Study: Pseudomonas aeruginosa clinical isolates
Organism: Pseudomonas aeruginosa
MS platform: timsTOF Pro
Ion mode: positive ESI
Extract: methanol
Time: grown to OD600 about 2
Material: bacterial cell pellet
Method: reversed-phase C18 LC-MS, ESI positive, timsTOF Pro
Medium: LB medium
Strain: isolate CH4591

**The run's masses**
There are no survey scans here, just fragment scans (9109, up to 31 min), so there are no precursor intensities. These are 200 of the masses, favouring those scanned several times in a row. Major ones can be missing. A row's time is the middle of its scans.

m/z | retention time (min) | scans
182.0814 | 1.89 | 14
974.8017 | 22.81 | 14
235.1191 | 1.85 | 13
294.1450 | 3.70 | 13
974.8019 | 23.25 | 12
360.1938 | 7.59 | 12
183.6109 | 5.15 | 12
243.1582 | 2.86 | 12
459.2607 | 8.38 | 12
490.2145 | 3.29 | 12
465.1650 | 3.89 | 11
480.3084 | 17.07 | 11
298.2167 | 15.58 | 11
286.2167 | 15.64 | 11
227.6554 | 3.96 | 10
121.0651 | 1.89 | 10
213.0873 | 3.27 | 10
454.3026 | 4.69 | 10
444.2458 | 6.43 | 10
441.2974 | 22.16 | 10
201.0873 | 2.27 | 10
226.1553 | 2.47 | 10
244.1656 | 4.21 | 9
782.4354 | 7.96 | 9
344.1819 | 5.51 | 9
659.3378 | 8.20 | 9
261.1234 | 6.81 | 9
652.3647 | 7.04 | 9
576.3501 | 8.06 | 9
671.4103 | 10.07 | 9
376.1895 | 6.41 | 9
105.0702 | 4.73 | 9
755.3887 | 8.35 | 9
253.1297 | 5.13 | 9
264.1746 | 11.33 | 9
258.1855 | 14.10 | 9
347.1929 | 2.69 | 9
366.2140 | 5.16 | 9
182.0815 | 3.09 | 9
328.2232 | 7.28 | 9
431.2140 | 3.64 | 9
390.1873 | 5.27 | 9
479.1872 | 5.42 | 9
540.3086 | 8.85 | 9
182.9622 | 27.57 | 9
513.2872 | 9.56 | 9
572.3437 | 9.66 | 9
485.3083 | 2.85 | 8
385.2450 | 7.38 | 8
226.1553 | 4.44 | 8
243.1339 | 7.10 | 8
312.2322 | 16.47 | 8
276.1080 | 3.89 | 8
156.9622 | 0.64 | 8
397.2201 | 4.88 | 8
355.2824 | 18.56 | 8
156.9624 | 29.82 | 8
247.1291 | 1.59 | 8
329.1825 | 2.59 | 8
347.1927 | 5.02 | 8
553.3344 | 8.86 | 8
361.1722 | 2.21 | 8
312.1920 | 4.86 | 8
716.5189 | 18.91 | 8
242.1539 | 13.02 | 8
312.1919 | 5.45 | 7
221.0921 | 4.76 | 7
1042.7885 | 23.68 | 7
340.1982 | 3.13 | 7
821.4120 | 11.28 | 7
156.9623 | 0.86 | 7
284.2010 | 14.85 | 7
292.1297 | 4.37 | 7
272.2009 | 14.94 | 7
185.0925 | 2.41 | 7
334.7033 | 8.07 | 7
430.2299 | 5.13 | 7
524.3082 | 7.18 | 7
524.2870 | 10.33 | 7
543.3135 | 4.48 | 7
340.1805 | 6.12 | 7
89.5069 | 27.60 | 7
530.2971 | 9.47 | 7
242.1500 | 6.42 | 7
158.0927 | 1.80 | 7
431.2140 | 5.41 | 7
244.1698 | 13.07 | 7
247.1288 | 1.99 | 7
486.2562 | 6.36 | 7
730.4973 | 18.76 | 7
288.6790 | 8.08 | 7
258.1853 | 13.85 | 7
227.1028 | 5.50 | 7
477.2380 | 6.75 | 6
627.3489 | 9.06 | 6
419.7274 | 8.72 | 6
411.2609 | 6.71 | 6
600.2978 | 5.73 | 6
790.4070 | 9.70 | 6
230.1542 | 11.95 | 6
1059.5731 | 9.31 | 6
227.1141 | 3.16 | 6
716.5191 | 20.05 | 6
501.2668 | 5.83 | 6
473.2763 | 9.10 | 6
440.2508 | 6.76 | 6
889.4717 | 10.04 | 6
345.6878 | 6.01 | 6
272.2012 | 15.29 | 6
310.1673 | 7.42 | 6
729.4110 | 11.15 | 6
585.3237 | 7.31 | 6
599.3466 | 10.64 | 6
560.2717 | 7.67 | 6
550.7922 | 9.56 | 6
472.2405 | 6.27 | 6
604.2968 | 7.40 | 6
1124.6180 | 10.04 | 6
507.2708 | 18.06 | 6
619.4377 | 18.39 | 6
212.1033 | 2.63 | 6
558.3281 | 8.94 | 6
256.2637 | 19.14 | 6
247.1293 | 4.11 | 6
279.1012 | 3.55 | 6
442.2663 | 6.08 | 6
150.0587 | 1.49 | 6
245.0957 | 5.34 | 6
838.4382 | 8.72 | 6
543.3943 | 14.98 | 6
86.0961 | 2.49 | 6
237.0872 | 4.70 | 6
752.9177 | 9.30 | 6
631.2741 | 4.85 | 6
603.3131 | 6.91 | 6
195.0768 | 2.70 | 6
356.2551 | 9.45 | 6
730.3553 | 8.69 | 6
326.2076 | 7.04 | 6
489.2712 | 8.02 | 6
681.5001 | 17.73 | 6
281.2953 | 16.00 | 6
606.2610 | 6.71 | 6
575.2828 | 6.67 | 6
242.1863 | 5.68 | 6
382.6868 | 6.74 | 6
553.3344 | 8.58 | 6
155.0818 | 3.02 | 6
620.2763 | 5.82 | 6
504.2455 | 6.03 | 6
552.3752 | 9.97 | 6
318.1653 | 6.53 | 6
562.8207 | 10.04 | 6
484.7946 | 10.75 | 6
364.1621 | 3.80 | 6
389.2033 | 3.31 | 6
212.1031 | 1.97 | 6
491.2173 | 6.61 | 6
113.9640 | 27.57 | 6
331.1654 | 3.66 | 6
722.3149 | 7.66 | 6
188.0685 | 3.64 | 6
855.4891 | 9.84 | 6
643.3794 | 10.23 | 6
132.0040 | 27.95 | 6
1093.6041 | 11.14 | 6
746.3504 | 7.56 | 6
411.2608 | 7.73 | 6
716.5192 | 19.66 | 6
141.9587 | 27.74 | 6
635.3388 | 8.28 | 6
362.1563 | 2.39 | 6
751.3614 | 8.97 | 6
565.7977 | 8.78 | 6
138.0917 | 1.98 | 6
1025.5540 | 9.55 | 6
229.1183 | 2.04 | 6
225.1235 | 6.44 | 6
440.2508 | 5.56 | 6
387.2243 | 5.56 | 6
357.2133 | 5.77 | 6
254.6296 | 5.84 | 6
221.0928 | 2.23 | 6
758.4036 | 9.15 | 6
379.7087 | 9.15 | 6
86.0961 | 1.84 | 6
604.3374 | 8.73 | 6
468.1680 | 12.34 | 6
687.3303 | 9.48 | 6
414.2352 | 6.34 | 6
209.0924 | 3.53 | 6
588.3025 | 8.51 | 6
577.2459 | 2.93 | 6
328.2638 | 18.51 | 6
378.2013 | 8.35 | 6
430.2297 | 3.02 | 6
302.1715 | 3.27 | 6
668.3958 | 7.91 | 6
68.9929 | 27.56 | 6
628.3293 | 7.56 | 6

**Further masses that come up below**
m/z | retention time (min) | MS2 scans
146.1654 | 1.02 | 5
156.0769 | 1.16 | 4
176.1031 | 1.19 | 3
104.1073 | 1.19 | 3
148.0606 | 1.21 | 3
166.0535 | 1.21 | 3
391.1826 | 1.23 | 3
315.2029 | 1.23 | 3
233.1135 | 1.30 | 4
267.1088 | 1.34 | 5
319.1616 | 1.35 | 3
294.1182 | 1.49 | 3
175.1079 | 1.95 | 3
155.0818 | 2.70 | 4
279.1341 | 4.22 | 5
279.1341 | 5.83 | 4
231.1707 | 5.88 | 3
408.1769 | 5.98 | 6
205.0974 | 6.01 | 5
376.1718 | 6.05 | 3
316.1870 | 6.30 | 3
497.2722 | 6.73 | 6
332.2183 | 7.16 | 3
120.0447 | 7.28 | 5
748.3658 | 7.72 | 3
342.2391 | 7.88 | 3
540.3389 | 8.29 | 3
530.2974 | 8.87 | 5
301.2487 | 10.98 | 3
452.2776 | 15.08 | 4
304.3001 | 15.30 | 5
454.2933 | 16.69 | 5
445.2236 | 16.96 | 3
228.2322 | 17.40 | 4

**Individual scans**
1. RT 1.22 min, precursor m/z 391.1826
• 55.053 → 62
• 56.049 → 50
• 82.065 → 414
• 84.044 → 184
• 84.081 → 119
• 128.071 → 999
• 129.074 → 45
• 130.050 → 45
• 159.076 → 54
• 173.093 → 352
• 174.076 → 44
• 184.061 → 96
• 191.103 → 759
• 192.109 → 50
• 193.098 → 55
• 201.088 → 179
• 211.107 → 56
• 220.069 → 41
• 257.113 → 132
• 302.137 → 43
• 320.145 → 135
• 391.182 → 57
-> Tentatively alanyl-gamma-glutamyl-meso-diaminopimelic acid, CC(N)C(=O)NC(CCC(=O)NC(CCCC(N)C(=O)O)C(=O)O)C(=O)O or a related isomer (C15H26N4O8, [M+H]+). (p = 0.61). Likely class: Carboxylic acids and derivatives.
Peak formulas, by exact mass: 56.049 = C3H6N+ | 82.065 = C5H8N+ | 84.044 = C4H6NO+ | 84.081 = C5H10N+ | 128.071 = C6H10NO2+ | 130.050 = C5H8NO3+ | 159.076 = C6H11N2O3+ | 173.093 = C7H13N2O3+ | 174.076 = C7H12NO4+ | 184.061 = C8H10NO4+ | 191.103 = C7H15N2O4+ | 193.098 = C10H13N2O2+ | 201.088 = C8H13N2O4+ | 257.113 = C11H17N2O5+ | 320.145 = C12H22N3O7+ | 391.182 = C15H27N4O8+ precursor

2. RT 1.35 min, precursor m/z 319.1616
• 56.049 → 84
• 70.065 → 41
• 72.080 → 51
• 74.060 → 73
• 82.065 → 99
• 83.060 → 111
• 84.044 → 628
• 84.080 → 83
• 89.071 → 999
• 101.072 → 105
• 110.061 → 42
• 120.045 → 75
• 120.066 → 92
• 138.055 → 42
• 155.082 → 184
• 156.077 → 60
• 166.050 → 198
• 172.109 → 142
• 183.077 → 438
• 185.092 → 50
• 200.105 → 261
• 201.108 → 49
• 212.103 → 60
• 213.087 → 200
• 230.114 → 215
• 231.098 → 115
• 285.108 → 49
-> Tentatively Ala-Gln-Thr, CC(N)C(=O)NC(CCC(N)=O)C(=O)NC(C(=O)O)C(C)O or a related isomer (C12H22N4O6, [M+H]+). (p = 0.52). Likely class: Polypeptides.
Peak formulas, by exact mass: 56.049 = C3H6N+ | 70.065 = C4H8N+ | 72.080 = C4H10N+ | 74.060 = C3H8NO+ | 82.065 = C5H8N+ | 83.060 = C4H7N2+ | 84.044 = C4H6NO+ | 89.071 = C3H9N2O+ | 101.072 = C4H9N2O+ | 110.061 = C6H8NO+ | 120.045 = C7H6NO+ | 120.066 = C4H10NO3+ | 138.055 = C7H8NO2+ | 155.082 = C7H11N2O2+ | 156.077 = C6H10N3O2+ | 166.050 = C8H8NO3+ | 172.109 = C7H14N3O2+ | 183.077 = C8H11N2O3+ | 185.092 = C8H13N2O3+ | 212.103 = C9H14N3O3+ | 213.087 = C9H13N2O4+ | 230.114 = C9H16N3O4+ | 231.098 = C9H15N2O5+
Structure candidates for C12H22N4O6 [M+H]+, most likely first: Ala-Gln-Thr, CC(N)C(=O)NC(CCC(N)=O)C(=O)NC(C(=O)O)C(C)O (0.37) | other (0.63)

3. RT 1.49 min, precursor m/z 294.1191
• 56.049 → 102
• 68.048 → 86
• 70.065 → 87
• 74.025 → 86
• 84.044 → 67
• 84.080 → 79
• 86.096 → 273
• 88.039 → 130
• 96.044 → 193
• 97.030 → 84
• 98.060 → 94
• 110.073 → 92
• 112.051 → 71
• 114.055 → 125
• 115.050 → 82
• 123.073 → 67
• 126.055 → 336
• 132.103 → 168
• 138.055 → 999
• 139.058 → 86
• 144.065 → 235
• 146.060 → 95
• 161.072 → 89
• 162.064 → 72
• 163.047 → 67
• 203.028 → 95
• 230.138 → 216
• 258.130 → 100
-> Tentatively N-Acetylmuramic Acid, CC(=O)NC1C(O)OC(CO)C(O)C1OC(C)C(=O)O (C11H19NO8, [M+H]+). (p = 0.63).
Peak formulas, by exact mass: 56.049 = C3H6N+ | 70.065 = C4H8N+ | 74.025 = C2H4NO2+ | 84.044 = C4H6NO+ | 86.096 = C5H12N+ | 88.039 = C3H6NO2+ | 96.044 = C5H6NO+ | 98.060 = C5H8NO+ | 114.055 = C5H8NO2+ | 126.055 = C6H8NO2+ | 132.103 = C6H14NO2+ | 138.055 = C7H8NO2+ | 144.065 = C6H10NO3+ | 146.060 = C9H8NO+
Structure candidates for C11H19NO8 [M+H]+, most likely first: N-Acetylmuramic Acid, CC(=O)NC1C(O)OC(CO)C(O)C1OC(C)C(=O)O (0.68) | other (0.32)

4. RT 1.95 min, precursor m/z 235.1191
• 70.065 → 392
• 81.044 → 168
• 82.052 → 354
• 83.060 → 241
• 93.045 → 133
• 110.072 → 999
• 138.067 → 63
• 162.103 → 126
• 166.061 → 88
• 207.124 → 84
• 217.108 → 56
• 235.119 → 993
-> Cyclo(his-pro), C11H14N4O2, [M+H]+, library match (level 2). SMILES C(c1cnc[nH]1)C1NC(=O)C2CCCN2C1=O. (Carboxylic acids and derivatives).
Peak formulas, by exact mass: 70.065 = C4H8N+ | 81.044 = C4H5N2+ | 83.060 = C4H7N2+ | 93.045 = C5H5N2+ | 110.072 = C5H8N3+ | 138.067 = C6H8N3O+ | 162.103 = C9H12N3+ | 166.061 = C7H8N3O2+ | 207.124 = C10H15N4O+ | 217.108 = C11H13N4O+ | 235.119 = C11H15N4O2+ precursor

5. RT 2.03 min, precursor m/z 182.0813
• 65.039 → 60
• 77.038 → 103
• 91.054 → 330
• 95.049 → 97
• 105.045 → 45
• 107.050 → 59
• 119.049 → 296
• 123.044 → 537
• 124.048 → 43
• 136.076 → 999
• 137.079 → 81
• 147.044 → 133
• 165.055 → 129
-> Putatively Tyrosine (C9H11NO3, [M+H]+): NC(Cc1ccc(O)cc1)C(=O)O. Belongs to Organic acids and derivatives > Carboxylic acids and derivatives.
Peak formulas, by exact mass: 65.039 = C5H5+ | 77.038 = C6H5+ | 91.054 = C7H7+ | 95.049 = C6H7O+ | 107.050 = C7H7O+ | 119.049 = C8H7O+ | 123.044 = C7H7O2+ | 136.076 = C8H10NO+ | 147.044 = C9H7O2+ | 165.055 = C9H9O3+

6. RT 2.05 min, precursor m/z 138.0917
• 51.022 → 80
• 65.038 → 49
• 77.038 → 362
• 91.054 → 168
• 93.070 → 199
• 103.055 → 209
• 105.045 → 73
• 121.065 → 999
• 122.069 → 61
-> Level 2: Tyramine | C8H11NO | [M+H]+ | NCCc1ccc(O)cc1 Alternative with the same formula: Phenylethanolamine (NCC(O)c1ccccc1). Class: Benzene and substituted derivatives.
Peak formulas, by exact mass: 77.038 = C6H5+ | 91.054 = C7H7+ | 93.070 = C7H9+ | 103.055 = C8H7+ | 121.065 = C8H9O+

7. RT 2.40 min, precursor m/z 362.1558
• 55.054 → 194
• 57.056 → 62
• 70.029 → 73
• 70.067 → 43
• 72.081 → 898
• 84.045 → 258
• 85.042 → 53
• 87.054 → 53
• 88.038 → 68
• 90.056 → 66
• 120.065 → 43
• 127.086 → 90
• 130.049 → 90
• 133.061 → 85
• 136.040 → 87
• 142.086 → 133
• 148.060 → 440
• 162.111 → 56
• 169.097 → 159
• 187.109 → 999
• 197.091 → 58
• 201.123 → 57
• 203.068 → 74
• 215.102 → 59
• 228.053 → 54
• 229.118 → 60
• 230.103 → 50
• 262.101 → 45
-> Tentatively Asp-Val-Glu, CC(C)C(NC(=O)C(N)CC(=O)O)C(=O)NC(CCC(=O)O)C(=O)O or a related isomer (C14H23N3O8, [M+H]+). (p = 0.52). Likely class: Polypeptides.
Peak formulas, by exact mass: 55.054 = C4H7+ | 70.029 = C3H4NO+ | 72.081 = C4H10N+ | 84.045 = C4H6NO+ | 90.056 = C3H8NO2+ | 120.065 = C4H10NO3+ | 130.049 = C5H8NO3+ | 133.061 = C4H9N2O3+ | 136.040 = C7H6NO2+ | 142.086 = C7H12NO2+ | 148.060 = C5H10NO4+ | 169.097 = C8H13N2O2+ | 187.109 = C8H15N2O3+ | 201.123 = C9H17N2O3+ | 215.102 = C9H15N2O4+ | 229.118 = C10H17N2O4+ | 230.103 = C10H16NO5+
Structure candidates for C14H23N3O8 [M+H]+, most likely first: Asp-Val-Glu, CC(C)C(NC(=O)C(N)CC(=O)O)C(=O)NC(CCC(=O)O)C(=O)O (0.42) | Val-Asp-Glu, CC(C)C(N)C(=O)NC(CC(=O)O)C(=O)NC(CCC(=O)O)C(=O)O (0.07) | other (0.51)

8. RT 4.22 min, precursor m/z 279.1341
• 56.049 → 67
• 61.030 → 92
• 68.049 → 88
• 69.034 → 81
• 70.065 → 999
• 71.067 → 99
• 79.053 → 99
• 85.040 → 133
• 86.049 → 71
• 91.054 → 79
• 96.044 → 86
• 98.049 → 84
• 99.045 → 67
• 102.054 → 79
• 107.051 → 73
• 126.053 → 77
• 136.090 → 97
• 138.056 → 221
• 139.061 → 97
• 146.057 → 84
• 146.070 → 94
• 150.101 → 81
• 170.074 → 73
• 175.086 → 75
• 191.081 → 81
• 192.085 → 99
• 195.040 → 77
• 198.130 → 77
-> Tentatively prolyltyrosine, O=C(O)C(Cc1ccc(O)cc1)NC(=O)C1CCCN1 or a related isomer (C14H18N2O4, [M+H]+). (p = 0.59). Likely class: Carboxylic acids and derivatives. A better scan would help confirm this.
Peak formulas, by exact mass: 56.049 = C3H6N+ | 69.034 = C4H5O+ | 70.065 = C4H8N+ | 85.040 = C3H5N2O+ | 91.054 = C7H7+ | 96.044 = C5H6NO+ | 99.045 = C5H7O2+ | 138.056 = C7H8NO2+ | 195.040 = C8H7N2O4+

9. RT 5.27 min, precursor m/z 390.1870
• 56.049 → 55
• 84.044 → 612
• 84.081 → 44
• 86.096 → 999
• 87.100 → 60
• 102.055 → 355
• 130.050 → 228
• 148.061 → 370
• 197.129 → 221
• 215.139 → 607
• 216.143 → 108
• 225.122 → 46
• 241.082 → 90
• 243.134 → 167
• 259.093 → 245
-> Tentatively Glu-Leu-Glu, CC(C)CC(NC(=O)C(N)CCC(=O)O)C(=O)NC(CCC(=O)O)C(=O)O or a related isomer (C16H27N3O8, [M+H]+). (p = 0.63). Likely class: Polypeptides.
Peak formulas, by exact mass: 56.049 = C3H6N+ | 84.044 = C4H6NO+ | 84.081 = C5H10N+ | 86.096 = C5H12N+ | 102.055 = C4H8NO2+ | 130.050 = C5H8NO3+ | 148.061 = C5H10NO4+ | 197.129 = C10H17N2O2+ | 215.139 = C10H19N2O3+ | 241.082 = C10H13N2O5+ | 243.134 = C11H19N2O4+ | 259.093 = C10H15N2O6+

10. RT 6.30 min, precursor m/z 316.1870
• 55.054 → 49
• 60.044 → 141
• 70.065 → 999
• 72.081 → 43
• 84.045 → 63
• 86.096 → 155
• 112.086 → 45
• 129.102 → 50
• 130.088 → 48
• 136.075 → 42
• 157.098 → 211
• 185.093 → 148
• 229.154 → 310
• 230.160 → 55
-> Tentatively Ser-Pro-Ile, CCC(C)C(NC(=O)C1CCCN1C(=O)C(N)CO)C(=O)O or a related isomer (C14H25N3O5, [M+H]+). (p = 0.53).
Peak formulas, by exact mass: 55.054 = C4H7+ | 60.044 = C2H6NO+ | 70.065 = C4H8N+ | 72.081 = C4H10N+ | 84.045 = C4H6NO+ | 86.096 = C5H12N+ | 129.102 = C6H13N2O+ | 136.075 = C8H10NO+ | 185.093 = C8H13N2O3+ | 229.154 = C11H21N2O3+

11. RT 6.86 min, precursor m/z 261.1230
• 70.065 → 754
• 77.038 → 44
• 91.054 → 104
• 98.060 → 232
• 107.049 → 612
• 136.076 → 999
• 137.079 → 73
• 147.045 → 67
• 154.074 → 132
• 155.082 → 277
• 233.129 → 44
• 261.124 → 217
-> [M+H]+ of cyclo(tyrosyl-prolyl) (C14H16N2O3); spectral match. O=C1C(Cc2ccc(O)cc2)N=C(O)C2CCCN12. Compound class: Organic acids and derivatives > Carboxylic acids and derivatives.
Peak formulas, by exact mass: 70.065 = C4H8N+ pyrrolinium (proline/pyrrolidine immonium) | 98.060 = C5H8NO+ | 107.049 = C7H7O+ hydroxybenzyl | 136.076 = C8H10NO+ tyrosine immonium | 147.045 = C9H7O2+ | 154.074 = C7H10N2O2+• | 155.082 = C7H11N2O2+ (*C1N=C(O)C2CCCN2C1=O) | 233.129 = C13H17N2O2+ | 261.124 = C14H17N2O3+ precursor

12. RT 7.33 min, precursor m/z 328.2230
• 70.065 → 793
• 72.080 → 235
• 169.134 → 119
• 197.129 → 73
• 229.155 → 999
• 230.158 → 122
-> Tentatively Diprotin B, CC(C)CC(NC(=O)C1CCCN1C(=O)C(N)C(C)C)C(=O)O or a related isomer (C16H29N3O4, [M+H]+). (p = 0.52). Likely class: Carboxylic acids and derivatives.
Peak formulas, by exact mass: 70.065 = C4H8N+ | 72.080 = C4H10N+ | 169.134 = C9H17N2O+ | 197.129 = C10H17N2O2+ | 229.155 = C11H21N2O3+
Structure candidates for C16H29N3O4 [M+H]+, most likely first: Diprotin B, CC(C)CC(NC(=O)C1CCCN1C(=O)C(N)C(C)C)C(=O)O (0.30) | CCC(C)C(NC(=O)C1CCCN1C(=O)C(N)C(C)C)C(=O)O (0.11) | other (0.59)

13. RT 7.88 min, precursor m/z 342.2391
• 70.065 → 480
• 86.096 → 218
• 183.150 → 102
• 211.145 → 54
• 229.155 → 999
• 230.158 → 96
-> Putatively diprotin A (C17H31N3O4, [M+H]+): CCC(C)C(N)C(=O)N1CCCC1C(=O)NC(C(=O)O)C(C)CC A positional isomer or stereoisomer could give the same spectrum. Belongs to Carboxylic acids and derivatives.
Peak formulas, by exact mass: 70.065 = C4H8N+ | 86.096 = C5H12N+ | 183.150 = C10H19N2O+ | 211.145 = C11H19N2O2+ | 229.155 = C11H21N2O3+

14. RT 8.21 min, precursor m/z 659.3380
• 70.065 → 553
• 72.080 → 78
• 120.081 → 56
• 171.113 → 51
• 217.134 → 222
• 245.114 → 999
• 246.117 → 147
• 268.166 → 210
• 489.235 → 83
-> Likely CC(NC(=O)C(N)C(C)C)C(=O)N1CCCC1C(=O)NC(Cc1ccccc1)C(=O)N1CCCC1C(=O)NC(CCC(=O)O)C(=O)O or a close isomer (C32H46N6O9, [M+H]+). (p = 0.73). Likely class: Carboxylic acids and derivatives.
Peak formulas, by exact mass: 70.065 = C4H8N+ | 72.080 = C4H10N+ | 120.081 = C8H10N+ | 171.113 = C8H15N2O2+ | 217.134 = C13H17N2O+ | 245.114 = C10H17N2O5+ | 268.166 = C13H22N3O3+ | 489.235 = C24H33N4O7+

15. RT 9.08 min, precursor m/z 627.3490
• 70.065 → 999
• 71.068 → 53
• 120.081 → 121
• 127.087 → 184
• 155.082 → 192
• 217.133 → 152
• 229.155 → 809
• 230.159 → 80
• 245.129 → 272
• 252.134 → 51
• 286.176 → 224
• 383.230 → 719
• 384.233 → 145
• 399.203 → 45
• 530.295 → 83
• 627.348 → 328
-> Likely Isoleucine, L-prolyl-phenylalanyl-prolylglycyl-prolyl-, CCC(C)C(NC(=O)C1CCCN1C(=O)CNC(=O)C1CCCN1C(=O)C(Cc1ccccc1)NC(=O)C1CCCN1)C(=O)O or a close isomer (C32H46N6O7, [M+H]+). (p = 0.73). Likely class: Polypeptides.
Peak formulas, by exact mass: 70.065 = C4H8N+ | 120.081 = C8H10N+ | 127.087 = C6H11N2O+ | 155.082 = C7H11N2O2+ | 217.133 = C13H17N2O+ | 229.155 = C11H21N2O3+ | 245.129 = C14H17N2O2+ | 252.134 = C12H18N3O3+ | 286.176 = C13H24N3O4+ | 383.230 = C18H31N4O5+ | 399.203 = C21H27N4O4+ | 627.348 = C32H47N6O7+ precursor

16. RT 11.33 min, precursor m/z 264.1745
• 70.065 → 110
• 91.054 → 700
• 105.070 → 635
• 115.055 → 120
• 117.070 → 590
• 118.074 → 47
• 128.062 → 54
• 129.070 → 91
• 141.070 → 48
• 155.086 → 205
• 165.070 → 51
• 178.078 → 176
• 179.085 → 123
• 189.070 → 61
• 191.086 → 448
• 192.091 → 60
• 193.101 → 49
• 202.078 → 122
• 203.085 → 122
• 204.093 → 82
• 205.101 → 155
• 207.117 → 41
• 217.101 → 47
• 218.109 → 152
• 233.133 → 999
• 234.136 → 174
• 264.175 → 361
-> Putatively Nortriptyline (C19H21N, [M+H]+): N(C)CCC=C1c2ccccc2CCc2ccccc21. Compound class: Benzenoids / Dibenzocycloheptenes.
Peak formulas, by exact mass: 70.065 = C4H8N+ | 91.054 = C7H7+ benzyl/tropylium | 105.070 = C8H9+ | 115.055 = C9H7+ | 117.070 = C9H9+ | 129.070 = C10H9+ | 141.070 = C11H9+ | 155.086 = C12H11+ | 165.070 = C13H9+ | 178.078 = C14H10+• | 179.085 = C14H11+ | 191.086 = C15H11+ | 193.101 = C15H13+ | 205.101 = C16H13+ (*C=C1c2ccccc2CCc2ccccc21) | 207.117 = C16H15+ (*C=C1c2ccccc2CCc2ccccc21) | 218.109 = C17H14+• | 233.133 = C18H17+ | 264.175 = C19H22N+ precursor

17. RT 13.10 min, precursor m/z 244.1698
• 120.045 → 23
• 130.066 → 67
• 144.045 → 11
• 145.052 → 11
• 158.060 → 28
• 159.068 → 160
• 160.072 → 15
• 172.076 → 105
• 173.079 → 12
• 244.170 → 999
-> [M+H]+, C16H21NO, c12ccccc1[nH]c(CCCCCCC)cc2=O, HHQ [level 2]. Class: Organoheterocyclic compounds > Quinolines and derivatives.
Peak formulas, by exact mass: 120.045 = C7H6NO+ | 130.066 = C9H8N+ | 144.045 = C9H6NO+ (*c1cc(=O)c2ccccc2[nH]1) | 158.060 = C10H8NO+ (*Cc1cc(=O)c2ccccc2[nH]1) | 159.068 = C10H9NO+• | 172.076 = C11H10NO+ (*CCc1cc(=O)c2ccccc2[nH]1) | 244.170 = C16H22NO+ precursor

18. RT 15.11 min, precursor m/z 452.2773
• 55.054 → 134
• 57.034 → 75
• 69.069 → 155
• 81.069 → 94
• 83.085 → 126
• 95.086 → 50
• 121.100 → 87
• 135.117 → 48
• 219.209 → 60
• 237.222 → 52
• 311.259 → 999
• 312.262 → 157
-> LPE 16:1, C21H42NO7P, [M+H]+; lysophosphatidylethanolamine by its class-specific fragments.
Peak formulas, by exact mass: 55.054 = C4H7+ | 57.034 = C3H5O+ | 69.069 = C5H9+ | 81.069 = C6H9+ | 83.085 = C6H11+ | 95.086 = C7H11+ | 135.117 = C10H15+ | 237.222 = C16H29O+ | 311.259 = C19H35O3+

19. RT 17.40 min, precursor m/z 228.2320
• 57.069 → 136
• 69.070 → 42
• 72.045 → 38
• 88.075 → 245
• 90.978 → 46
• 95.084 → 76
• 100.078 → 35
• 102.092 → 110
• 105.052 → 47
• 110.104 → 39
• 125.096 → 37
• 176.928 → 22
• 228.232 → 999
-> Tentatively Tetradecanamide, CCCCCCCCCCCCCC(N)=O or a related isomer (C14H29NO, [M+H]+). (p = 0.60).
Peak formulas, by exact mass: 57.069 = C4H9+ | 69.070 = C5H9+ | 72.045 = C3H6NO+ | 88.075 = C4H10NO+ | 102.092 = C5H12NO+ | 125.096 = C8H13O+ | 228.232 = C14H30NO+ precursor
Structure candidates for C14H29NO [M+H]+, most likely first: Tetradecanamide, CCCCCCCCCCCCCC(N)=O (0.47) | NN-Dimethyllauramide, CCCCCCCCCCCC(=O)N(C)C (0.07) | other (0.46)

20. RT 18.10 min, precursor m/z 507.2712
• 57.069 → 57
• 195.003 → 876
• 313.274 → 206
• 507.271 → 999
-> Probably LPG 16:0, C22H45O9P, as [M+Na]+. (p = 0.86).
Peak formulas, by exact mass: 57.069 = C4H9+ | 195.003 = C3H9NaO6P+ | 313.274 = C19H37O3+ | 507.271 = C22H45NaO9P+ precursor

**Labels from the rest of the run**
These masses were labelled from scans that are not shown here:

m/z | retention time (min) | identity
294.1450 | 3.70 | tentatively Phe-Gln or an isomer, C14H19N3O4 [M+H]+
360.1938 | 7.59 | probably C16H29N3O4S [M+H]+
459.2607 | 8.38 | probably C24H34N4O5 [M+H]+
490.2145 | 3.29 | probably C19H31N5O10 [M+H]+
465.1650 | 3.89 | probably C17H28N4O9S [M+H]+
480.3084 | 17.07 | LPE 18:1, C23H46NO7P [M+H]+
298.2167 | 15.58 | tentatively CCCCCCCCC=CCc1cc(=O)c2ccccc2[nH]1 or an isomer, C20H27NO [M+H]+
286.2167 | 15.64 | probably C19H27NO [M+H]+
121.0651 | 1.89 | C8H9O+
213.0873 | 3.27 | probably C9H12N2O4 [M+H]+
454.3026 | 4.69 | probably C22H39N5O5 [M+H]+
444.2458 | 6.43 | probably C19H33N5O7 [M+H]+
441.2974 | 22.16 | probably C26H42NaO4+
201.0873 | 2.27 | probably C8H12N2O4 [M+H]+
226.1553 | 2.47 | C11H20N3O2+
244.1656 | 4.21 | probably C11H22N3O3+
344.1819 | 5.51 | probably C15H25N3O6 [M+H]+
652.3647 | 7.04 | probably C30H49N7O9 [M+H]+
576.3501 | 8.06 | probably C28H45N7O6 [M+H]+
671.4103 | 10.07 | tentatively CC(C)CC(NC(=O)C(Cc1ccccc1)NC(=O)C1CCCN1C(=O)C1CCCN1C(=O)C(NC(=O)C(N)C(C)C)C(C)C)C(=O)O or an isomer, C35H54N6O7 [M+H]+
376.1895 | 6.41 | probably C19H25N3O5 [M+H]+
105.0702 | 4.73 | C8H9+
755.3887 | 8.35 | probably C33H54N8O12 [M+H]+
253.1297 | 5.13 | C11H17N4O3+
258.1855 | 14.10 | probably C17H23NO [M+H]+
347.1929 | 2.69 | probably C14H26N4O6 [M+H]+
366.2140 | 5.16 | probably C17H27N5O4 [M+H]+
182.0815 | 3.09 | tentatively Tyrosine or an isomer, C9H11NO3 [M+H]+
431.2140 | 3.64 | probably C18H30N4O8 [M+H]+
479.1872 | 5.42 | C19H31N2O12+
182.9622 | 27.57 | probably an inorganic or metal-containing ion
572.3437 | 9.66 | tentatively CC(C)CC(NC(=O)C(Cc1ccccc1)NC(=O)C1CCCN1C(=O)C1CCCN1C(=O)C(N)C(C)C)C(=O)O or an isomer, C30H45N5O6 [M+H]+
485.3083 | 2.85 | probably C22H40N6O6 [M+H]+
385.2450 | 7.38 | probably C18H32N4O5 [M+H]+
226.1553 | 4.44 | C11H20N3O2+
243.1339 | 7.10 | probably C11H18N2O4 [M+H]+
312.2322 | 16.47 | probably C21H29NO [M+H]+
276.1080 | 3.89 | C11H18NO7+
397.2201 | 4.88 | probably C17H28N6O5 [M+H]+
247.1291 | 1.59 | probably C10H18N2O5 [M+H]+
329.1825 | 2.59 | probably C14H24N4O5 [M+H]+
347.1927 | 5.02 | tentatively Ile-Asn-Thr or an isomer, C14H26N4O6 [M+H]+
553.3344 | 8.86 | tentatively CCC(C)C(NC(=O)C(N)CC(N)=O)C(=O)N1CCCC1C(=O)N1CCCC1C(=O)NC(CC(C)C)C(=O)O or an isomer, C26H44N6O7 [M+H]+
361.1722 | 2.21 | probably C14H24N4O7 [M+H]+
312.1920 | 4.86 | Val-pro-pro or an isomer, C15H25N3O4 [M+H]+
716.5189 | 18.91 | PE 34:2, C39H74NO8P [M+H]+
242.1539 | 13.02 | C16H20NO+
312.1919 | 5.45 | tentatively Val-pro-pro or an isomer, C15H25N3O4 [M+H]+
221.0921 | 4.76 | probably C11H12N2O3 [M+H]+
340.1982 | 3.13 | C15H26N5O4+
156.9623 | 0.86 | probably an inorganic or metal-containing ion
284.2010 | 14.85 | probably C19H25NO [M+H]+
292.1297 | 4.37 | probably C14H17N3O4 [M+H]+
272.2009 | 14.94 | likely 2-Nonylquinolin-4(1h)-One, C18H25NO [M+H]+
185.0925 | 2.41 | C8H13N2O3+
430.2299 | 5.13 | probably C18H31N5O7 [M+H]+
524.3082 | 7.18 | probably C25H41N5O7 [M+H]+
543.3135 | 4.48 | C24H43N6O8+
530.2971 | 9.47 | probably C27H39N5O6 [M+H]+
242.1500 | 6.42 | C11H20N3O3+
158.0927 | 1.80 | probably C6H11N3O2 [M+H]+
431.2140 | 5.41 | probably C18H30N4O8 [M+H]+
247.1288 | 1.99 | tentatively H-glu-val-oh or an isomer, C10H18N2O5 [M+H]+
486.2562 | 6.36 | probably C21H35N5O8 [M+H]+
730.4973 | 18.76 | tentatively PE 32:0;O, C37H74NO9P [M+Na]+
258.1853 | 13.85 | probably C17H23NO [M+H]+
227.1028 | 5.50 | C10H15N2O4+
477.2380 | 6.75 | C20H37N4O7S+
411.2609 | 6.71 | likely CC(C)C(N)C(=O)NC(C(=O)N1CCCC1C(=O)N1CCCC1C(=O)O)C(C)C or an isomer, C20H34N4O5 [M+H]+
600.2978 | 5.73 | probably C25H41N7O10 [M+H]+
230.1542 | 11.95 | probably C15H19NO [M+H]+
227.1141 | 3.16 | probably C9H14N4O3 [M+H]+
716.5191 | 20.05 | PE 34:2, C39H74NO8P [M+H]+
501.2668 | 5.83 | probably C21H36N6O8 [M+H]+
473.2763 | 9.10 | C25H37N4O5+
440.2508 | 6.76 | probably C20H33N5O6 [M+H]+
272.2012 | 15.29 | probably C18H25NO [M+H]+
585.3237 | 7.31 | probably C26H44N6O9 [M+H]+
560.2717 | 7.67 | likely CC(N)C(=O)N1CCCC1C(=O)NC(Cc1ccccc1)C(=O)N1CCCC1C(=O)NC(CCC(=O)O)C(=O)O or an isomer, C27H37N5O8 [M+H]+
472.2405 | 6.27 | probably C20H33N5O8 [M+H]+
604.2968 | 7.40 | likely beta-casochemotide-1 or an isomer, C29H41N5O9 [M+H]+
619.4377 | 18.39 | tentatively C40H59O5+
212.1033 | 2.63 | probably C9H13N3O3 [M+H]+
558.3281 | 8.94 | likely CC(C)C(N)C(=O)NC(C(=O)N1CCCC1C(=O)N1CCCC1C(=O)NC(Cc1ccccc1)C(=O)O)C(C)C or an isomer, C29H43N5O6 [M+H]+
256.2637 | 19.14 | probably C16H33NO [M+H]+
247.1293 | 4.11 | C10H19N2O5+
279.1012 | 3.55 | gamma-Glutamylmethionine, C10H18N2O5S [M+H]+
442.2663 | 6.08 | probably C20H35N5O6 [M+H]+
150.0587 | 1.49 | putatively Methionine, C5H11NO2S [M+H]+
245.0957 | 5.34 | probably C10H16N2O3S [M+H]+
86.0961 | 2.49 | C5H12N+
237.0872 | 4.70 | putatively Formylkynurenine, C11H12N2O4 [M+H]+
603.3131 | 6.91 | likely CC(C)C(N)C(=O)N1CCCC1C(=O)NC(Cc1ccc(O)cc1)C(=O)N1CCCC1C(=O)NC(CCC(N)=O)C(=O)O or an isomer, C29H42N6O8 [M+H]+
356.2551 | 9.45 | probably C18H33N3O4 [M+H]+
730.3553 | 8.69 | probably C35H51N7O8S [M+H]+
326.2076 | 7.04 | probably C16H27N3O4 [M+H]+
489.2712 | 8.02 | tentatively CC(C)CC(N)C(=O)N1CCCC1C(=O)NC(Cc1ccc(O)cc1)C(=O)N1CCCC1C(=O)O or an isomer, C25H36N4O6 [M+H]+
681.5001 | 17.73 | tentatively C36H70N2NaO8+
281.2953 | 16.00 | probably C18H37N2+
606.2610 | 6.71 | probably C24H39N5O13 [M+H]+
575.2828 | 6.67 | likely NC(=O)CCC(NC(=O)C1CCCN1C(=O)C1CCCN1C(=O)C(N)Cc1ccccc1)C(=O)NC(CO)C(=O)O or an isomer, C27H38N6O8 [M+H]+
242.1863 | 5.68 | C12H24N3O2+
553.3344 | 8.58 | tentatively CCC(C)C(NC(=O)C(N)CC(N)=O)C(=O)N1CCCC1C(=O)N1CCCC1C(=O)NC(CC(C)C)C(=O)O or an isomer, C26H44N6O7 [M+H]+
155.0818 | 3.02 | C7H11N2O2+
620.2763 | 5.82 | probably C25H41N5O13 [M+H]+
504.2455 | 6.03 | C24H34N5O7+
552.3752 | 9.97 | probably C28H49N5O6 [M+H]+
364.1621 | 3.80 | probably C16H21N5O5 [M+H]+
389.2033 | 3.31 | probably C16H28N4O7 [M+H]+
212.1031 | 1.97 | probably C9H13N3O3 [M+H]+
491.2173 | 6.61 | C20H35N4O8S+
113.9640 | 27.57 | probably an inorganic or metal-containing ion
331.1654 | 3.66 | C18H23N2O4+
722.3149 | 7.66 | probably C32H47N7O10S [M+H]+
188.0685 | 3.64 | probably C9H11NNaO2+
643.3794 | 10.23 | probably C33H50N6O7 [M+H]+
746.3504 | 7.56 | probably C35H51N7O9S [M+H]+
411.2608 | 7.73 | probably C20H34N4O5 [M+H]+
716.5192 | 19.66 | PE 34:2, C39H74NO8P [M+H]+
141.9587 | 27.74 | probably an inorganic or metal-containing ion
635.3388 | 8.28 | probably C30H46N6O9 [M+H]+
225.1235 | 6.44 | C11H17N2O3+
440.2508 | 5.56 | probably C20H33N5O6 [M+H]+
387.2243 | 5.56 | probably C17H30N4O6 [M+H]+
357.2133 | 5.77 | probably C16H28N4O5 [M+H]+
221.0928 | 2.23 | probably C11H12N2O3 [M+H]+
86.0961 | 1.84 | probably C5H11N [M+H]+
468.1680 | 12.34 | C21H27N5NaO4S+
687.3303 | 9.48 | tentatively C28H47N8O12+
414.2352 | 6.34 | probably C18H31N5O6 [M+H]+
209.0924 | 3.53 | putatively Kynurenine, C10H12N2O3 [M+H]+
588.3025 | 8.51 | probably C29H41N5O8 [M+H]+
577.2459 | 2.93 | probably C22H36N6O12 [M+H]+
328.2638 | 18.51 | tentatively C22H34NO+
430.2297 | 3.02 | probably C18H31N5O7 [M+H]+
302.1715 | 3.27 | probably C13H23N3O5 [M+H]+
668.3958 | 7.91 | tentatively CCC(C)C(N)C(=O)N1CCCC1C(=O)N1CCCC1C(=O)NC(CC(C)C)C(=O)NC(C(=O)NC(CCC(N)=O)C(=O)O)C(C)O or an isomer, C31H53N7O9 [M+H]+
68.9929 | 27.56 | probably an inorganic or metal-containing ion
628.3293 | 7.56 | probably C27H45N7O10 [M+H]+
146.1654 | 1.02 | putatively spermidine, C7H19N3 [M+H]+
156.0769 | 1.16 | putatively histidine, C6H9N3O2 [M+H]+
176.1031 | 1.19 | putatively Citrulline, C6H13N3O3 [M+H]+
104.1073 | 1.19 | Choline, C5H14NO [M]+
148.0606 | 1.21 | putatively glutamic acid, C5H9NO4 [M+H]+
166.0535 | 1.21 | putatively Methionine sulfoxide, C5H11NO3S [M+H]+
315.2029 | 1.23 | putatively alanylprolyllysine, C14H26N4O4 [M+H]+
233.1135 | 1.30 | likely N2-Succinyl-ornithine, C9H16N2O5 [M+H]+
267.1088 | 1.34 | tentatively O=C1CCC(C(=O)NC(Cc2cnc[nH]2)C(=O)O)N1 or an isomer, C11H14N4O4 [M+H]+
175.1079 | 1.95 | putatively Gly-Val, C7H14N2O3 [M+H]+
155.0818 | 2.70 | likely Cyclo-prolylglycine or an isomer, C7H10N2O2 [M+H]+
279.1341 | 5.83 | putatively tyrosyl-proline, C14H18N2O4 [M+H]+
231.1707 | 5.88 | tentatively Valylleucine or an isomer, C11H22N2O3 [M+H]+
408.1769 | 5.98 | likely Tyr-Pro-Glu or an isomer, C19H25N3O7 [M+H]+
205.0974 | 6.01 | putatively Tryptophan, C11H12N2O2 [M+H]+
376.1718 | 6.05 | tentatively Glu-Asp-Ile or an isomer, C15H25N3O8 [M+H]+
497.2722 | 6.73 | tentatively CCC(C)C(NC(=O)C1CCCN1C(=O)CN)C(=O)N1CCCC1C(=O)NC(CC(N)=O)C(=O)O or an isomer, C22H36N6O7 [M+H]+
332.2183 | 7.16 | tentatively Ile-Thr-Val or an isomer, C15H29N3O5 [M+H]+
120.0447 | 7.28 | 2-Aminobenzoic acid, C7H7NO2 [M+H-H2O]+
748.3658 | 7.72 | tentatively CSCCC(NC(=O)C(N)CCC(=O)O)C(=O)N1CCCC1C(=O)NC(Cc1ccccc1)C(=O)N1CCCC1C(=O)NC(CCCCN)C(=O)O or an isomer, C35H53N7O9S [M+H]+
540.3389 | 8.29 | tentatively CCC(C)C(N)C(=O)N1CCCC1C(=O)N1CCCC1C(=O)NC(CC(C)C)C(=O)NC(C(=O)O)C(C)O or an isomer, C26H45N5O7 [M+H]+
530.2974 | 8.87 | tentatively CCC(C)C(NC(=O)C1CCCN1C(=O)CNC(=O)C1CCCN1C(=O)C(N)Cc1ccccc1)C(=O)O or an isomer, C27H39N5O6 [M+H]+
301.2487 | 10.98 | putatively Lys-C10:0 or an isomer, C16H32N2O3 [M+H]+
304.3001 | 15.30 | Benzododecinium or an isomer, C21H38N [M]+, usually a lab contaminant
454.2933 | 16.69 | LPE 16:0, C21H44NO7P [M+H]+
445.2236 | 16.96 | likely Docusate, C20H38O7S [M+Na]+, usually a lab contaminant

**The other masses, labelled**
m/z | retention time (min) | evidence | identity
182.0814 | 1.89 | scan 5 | putatively Tyrosine, C9H11NO3 [M+H]+
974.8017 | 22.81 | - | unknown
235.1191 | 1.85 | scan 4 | putatively Cyclo(his-pro), C11H14N4O2 [M+H]+
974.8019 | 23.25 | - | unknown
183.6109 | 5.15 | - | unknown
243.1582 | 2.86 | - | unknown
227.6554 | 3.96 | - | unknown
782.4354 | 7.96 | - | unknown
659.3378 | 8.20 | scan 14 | likely CC(NC(=O)C(N)C(C)C)C(=O)N1CCCC1C(=O)NC(Cc1ccccc1)C(=O)N1CCCC1C(=O)NC(CCC(=O)O)C(=O)O or an isomer, C32H46N6O9 [M+H]+
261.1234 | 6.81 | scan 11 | putatively cyclo(tyrosyl-prolyl), C14H16N2O3 [M+H]+
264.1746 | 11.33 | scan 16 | putatively Nortriptyline, C19H21N [M+H]+
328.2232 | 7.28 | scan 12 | tentatively Diprotin B or an isomer, C16H29N3O4 [M+H]+
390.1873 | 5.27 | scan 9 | tentatively Glu-Leu-Glu or an isomer, C16H27N3O8 [M+H]+
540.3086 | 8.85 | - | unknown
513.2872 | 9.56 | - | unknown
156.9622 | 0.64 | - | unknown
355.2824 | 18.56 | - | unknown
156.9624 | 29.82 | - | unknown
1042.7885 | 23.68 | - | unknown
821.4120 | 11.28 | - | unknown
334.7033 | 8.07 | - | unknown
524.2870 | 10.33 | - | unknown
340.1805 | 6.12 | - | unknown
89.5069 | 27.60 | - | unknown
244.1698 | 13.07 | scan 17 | putatively HHQ, C16H21NO [M+H]+
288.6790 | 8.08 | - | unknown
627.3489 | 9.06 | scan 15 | likely Isoleucine, L-prolyl-phenylalanyl-prolylglycyl-prolyl- or an isomer, C32H46N6O7 [M+H]+
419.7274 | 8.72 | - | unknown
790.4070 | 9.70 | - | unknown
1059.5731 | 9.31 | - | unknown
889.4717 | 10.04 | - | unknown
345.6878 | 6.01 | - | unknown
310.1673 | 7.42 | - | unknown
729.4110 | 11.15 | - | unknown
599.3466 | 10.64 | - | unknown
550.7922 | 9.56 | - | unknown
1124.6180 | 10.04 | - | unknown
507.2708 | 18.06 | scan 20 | likely LPG 16:0, C22H45O9P [M+Na]+
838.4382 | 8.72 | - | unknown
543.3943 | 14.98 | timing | probably [2M+H]+ of the molecule that gives 272.2009 (likely 2-Nonylquinolin-4(1h)-One)
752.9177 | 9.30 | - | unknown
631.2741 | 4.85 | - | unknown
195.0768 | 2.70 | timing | probably [M+H-NH3]+ of the molecule that gives 212.1033 (C9H13N3O3)
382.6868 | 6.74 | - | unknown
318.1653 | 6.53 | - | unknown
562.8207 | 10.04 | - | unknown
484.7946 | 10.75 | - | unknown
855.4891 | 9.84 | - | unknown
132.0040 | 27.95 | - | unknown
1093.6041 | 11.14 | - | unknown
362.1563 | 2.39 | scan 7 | tentatively Asp-Val-Glu or an isomer, C14H23N3O8 [M+H]+
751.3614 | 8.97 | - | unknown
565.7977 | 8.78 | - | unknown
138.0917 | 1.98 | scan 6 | putatively Tyramine or an isomer, C8H11NO [M+H]+
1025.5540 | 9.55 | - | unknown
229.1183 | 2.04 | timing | probably [M+H-H2O]+ of the molecule that gives 247.1288 (tentatively H-glu-val-oh or an isomer)
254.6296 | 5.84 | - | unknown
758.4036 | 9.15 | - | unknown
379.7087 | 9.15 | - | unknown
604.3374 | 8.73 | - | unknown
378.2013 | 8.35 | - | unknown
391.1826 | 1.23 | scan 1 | tentatively alanyl-gamma-glutamyl-meso-diaminopimelic acid or an isomer, C15H26N4O8 [M+H]+
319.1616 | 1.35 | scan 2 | tentatively Ala-Gln-Thr or an isomer, C12H22N4O6 [M+H]+
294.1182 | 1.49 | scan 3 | tentatively N-Acetylmuramic Acid, C11H19NO8 [M+H]+
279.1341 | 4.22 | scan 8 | tentatively prolyltyrosine or an isomer, C14H18N2O4 [M+H]+
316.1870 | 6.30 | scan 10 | tentatively Ser-Pro-Ile or an isomer, C14H25N3O5 [M+H]+
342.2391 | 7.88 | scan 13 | putatively diprotin A or an isomer, C17H31N3O4 [M+H]+
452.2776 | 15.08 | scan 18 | LPE 16:1, C21H42NO7P [M+H]+
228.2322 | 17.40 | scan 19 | tentatively Tetradecanamide or an isomer, C14H29NO [M+H]+, usually a lab contaminant

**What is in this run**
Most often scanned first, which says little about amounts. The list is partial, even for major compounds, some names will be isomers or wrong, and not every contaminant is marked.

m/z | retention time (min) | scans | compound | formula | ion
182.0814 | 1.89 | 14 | putatively Tyrosine | C9H11NO3 | [M+H]+
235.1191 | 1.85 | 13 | putatively Cyclo(his-pro) | C11H14N4O2 | [M+H]+
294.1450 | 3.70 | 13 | tentatively Phe-Gln or an isomer | C14H19N3O4 | [M+H]+
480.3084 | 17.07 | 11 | LPE 18:1 | C23H46NO7P | [M+H]+
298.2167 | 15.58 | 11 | tentatively CCCCCCCCC=CCc1cc(=O)c2ccccc2[nH]1 or an isomer | C20H27NO | [M+H]+
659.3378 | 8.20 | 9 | likely CC(NC(=O)C(N)C(C)C)C(=O)N1CCCC1C(=O)NC(Cc1ccccc1)C(=O)N1CCCC1C(=O)NC(CCC(=O)O)C(=O)O or an isomer | C32H46N6O9 | [M+H]+
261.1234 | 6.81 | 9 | putatively cyclo(tyrosyl-prolyl) | C14H16N2O3 | [M+H]+
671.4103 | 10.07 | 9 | tentatively CC(C)CC(NC(=O)C(Cc1ccccc1)NC(=O)C1CCCN1C(=O)C1CCCN1C(=O)C(NC(=O)C(N)C(C)C)C(C)C)C(=O)O or an isomer | C35H54N6O7 | [M+H]+
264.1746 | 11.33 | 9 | putatively Nortriptyline | C19H21N | [M+H]+
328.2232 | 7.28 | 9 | tentatively Diprotin B or an isomer | C16H29N3O4 | [M+H]+
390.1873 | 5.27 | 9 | tentatively Glu-Leu-Glu or an isomer | C16H27N3O8 | [M+H]+
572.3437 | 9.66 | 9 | tentatively CC(C)CC(NC(=O)C(Cc1ccccc1)NC(=O)C1CCCN1C(=O)C1CCCN1C(=O)C(N)C(C)C)C(=O)O or an isomer | C30H45N5O6 | [M+H]+
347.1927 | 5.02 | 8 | tentatively Ile-Asn-Thr or an isomer | C14H26N4O6 | [M+H]+
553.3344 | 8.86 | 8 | tentatively CCC(C)C(NC(=O)C(N)CC(N)=O)C(=O)N1CCCC1C(=O)N1CCCC1C(=O)NC(CC(C)C)C(=O)O or an isomer | C26H44N6O7 | [M+H]+
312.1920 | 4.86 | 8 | Val-pro-pro or an isomer | C15H25N3O4 | [M+H]+
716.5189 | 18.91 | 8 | PE 34:2 | C39H74NO8P | [M+H]+
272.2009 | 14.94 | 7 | likely 2-Nonylquinolin-4(1h)-One | C18H25NO | [M+H]+
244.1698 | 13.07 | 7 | putatively HHQ | C16H21NO | [M+H]+
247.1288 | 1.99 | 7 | tentatively H-glu-val-oh or an isomer | C10H18N2O5 | [M+H]+
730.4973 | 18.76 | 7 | tentatively PE 32:0;O | C37H74NO9P | [M+Na]+
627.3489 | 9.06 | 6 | likely Isoleucine, L-prolyl-phenylalanyl-prolylglycyl-prolyl- or an isomer | C32H46N6O7 | [M+H]+
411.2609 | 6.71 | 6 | likely CC(C)C(N)C(=O)NC(C(=O)N1CCCC1C(=O)N1CCCC1C(=O)O)C(C)C or an isomer | C20H34N4O5 | [M+H]+
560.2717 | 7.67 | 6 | likely CC(N)C(=O)N1CCCC1C(=O)NC(Cc1ccccc1)C(=O)N1CCCC1C(=O)NC(CCC(=O)O)C(=O)O or an isomer | C27H37N5O8 | [M+H]+
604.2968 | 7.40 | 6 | likely beta-casochemotide-1 or an isomer | C29H41N5O9 | [M+H]+
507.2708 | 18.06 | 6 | likely LPG 16:0 | C22H45O9P | [M+Na]+
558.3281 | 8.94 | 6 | likely CC(C)C(N)C(=O)NC(C(=O)N1CCCC1C(=O)N1CCCC1C(=O)NC(Cc1ccccc1)C(=O)O)C(C)C or an isomer | C29H43N5O6 | [M+H]+
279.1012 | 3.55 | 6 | gamma-Glutamylmethionine | C10H18N2O5S | [M+H]+
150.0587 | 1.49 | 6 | putatively Methionine | C5H11NO2S | [M+H]+
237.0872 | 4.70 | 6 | putatively Formylkynurenine | C11H12N2O4 | [M+H]+
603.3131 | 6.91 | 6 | likely CC(C)C(N)C(=O)N1CCCC1C(=O)NC(Cc1ccc(O)cc1)C(=O)N1CCCC1C(=O)NC(CCC(N)=O)C(=O)O or an isomer | C29H42N6O8 | [M+H]+
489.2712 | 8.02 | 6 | tentatively CC(C)CC(N)C(=O)N1CCCC1C(=O)NC(Cc1ccc(O)cc1)C(=O)N1CCCC1C(=O)O or an isomer | C25H36N4O6 | [M+H]+
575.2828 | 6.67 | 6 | likely NC(=O)CCC(NC(=O)C1CCCN1C(=O)C1CCCN1C(=O)C(N)Cc1ccccc1)C(=O)NC(CO)C(=O)O or an isomer | C27H38N6O8 | [M+H]+
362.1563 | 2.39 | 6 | tentatively Asp-Val-Glu or an isomer | C14H23N3O8 | [M+H]+
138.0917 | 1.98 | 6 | putatively Tyramine or an isomer | C8H11NO | [M+H]+
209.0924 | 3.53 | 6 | putatively Kynurenine | C10H12N2O3 | [M+H]+
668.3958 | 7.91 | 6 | tentatively CCC(C)C(N)C(=O)N1CCCC1C(=O)N1CCCC1C(=O)NC(CC(C)C)C(=O)NC(C(=O)NC(CCC(N)=O)C(=O)O)C(C)O or an isomer | C31H53N7O9 | [M+H]+
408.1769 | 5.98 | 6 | likely Tyr-Pro-Glu or an isomer | C19H25N3O7 | [M+H]+
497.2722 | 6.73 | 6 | tentatively CCC(C)C(NC(=O)C1CCCN1C(=O)CN)C(=O)N1CCCC1C(=O)NC(CC(N)=O)C(=O)O or an isomer | C22H36N6O7 | [M+H]+
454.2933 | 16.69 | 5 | LPE 16:0 | C21H44NO7P | [M+H]+
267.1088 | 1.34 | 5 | tentatively O=C1CCC(C(=O)NC(Cc2cnc[nH]2)C(=O)O)N1 or an isomer | C11H14N4O4 | [M+H]+
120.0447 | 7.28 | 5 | 2-Aminobenzoic acid | C7H7NO2 | [M+H-H2O]+
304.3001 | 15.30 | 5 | Benzododecinium or an isomer, usually a lab contaminant | C21H38N | [M]+
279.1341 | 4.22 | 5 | tentatively prolyltyrosine or an isomer | C14H18N2O4 | [M+H]+
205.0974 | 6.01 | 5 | putatively Tryptophan | C11H12N2O2 | [M+H]+
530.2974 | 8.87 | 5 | tentatively CCC(C)C(NC(=O)C1CCCN1C(=O)CNC(=O)C1CCCN1C(=O)C(N)Cc1ccccc1)C(=O)O or an isomer | C27H39N5O6 | [M+H]+
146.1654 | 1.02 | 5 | putatively spermidine | C7H19N3 | [M+H]+
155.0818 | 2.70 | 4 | likely Cyclo-prolylglycine or an isomer | C7H10N2O2 | [M+H]+
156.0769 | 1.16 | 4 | putatively histidine | C6H9N3O2 | [M+H]+
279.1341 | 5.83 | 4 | putatively tyrosyl-proline | C14H18N2O4 | [M+H]+
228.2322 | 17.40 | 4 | tentatively Tetradecanamide or an isomer, usually a lab contaminant | C14H29NO | [M+H]+
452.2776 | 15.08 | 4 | LPE 16:1 | C21H42NO7P | [M+H]+
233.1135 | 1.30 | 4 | likely N2-Succinyl-ornithine | C9H16N2O5 | [M+H]+
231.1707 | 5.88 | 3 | tentatively Valylleucine or an isomer | C11H22N2O3 | [M+H]+
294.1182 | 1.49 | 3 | tentatively N-Acetylmuramic Acid | C11H19NO8 | [M+H]+
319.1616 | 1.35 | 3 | tentatively Ala-Gln-Thr or an isomer | C12H22N4O6 | [M+H]+
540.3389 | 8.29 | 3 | tentatively CCC(C)C(N)C(=O)N1CCCC1C(=O)N1CCCC1C(=O)NC(CC(C)C)C(=O)NC(C(=O)O)C(C)O or an isomer | C26H45N5O7 | [M+H]+
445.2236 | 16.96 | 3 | likely Docusate, usually a lab contaminant | C20H38O7S | [M+Na]+
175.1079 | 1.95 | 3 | putatively Gly-Val | C7H14N2O3 | [M+H]+
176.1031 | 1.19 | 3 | putatively Citrulline | C6H13N3O3 | [M+H]+
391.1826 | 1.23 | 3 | tentatively alanyl-gamma-glutamyl-meso-diaminopimelic acid or an isomer | C15H26N4O8 | [M+H]+
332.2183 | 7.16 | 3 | tentatively Ile-Thr-Val or an isomer | C15H29N3O5 | [M+H]+
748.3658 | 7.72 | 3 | tentatively CSCCC(NC(=O)C(N)CCC(=O)O)C(=O)N1CCCC1C(=O)NC(Cc1ccccc1)C(=O)N1CCCC1C(=O)NC(CCCCN)C(=O)O or an isomer | C35H53N7O9S | [M+H]+
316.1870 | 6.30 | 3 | tentatively Ser-Pro-Ile or an isomer | C14H25N3O5 | [M+H]+
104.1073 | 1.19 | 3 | Choline | C5H14NO | [M]+
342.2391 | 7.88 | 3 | putatively diprotin A or an isomer | C17H31N3O4 | [M+H]+
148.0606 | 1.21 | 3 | putatively glutamic acid | C5H9NO4 | [M+H]+
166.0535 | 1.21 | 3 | putatively Methionine sulfoxide | C5H11NO3S | [M+H]+
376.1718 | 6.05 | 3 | tentatively Glu-Asp-Ile or an isomer | C15H25N3O8 | [M+H]+
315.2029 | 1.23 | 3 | putatively alanylprolyllysine | C14H26N4O4 | [M+H]+
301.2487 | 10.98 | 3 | putatively Lys-C10:0 or an isomer | C16H32N2O3 | [M+H]+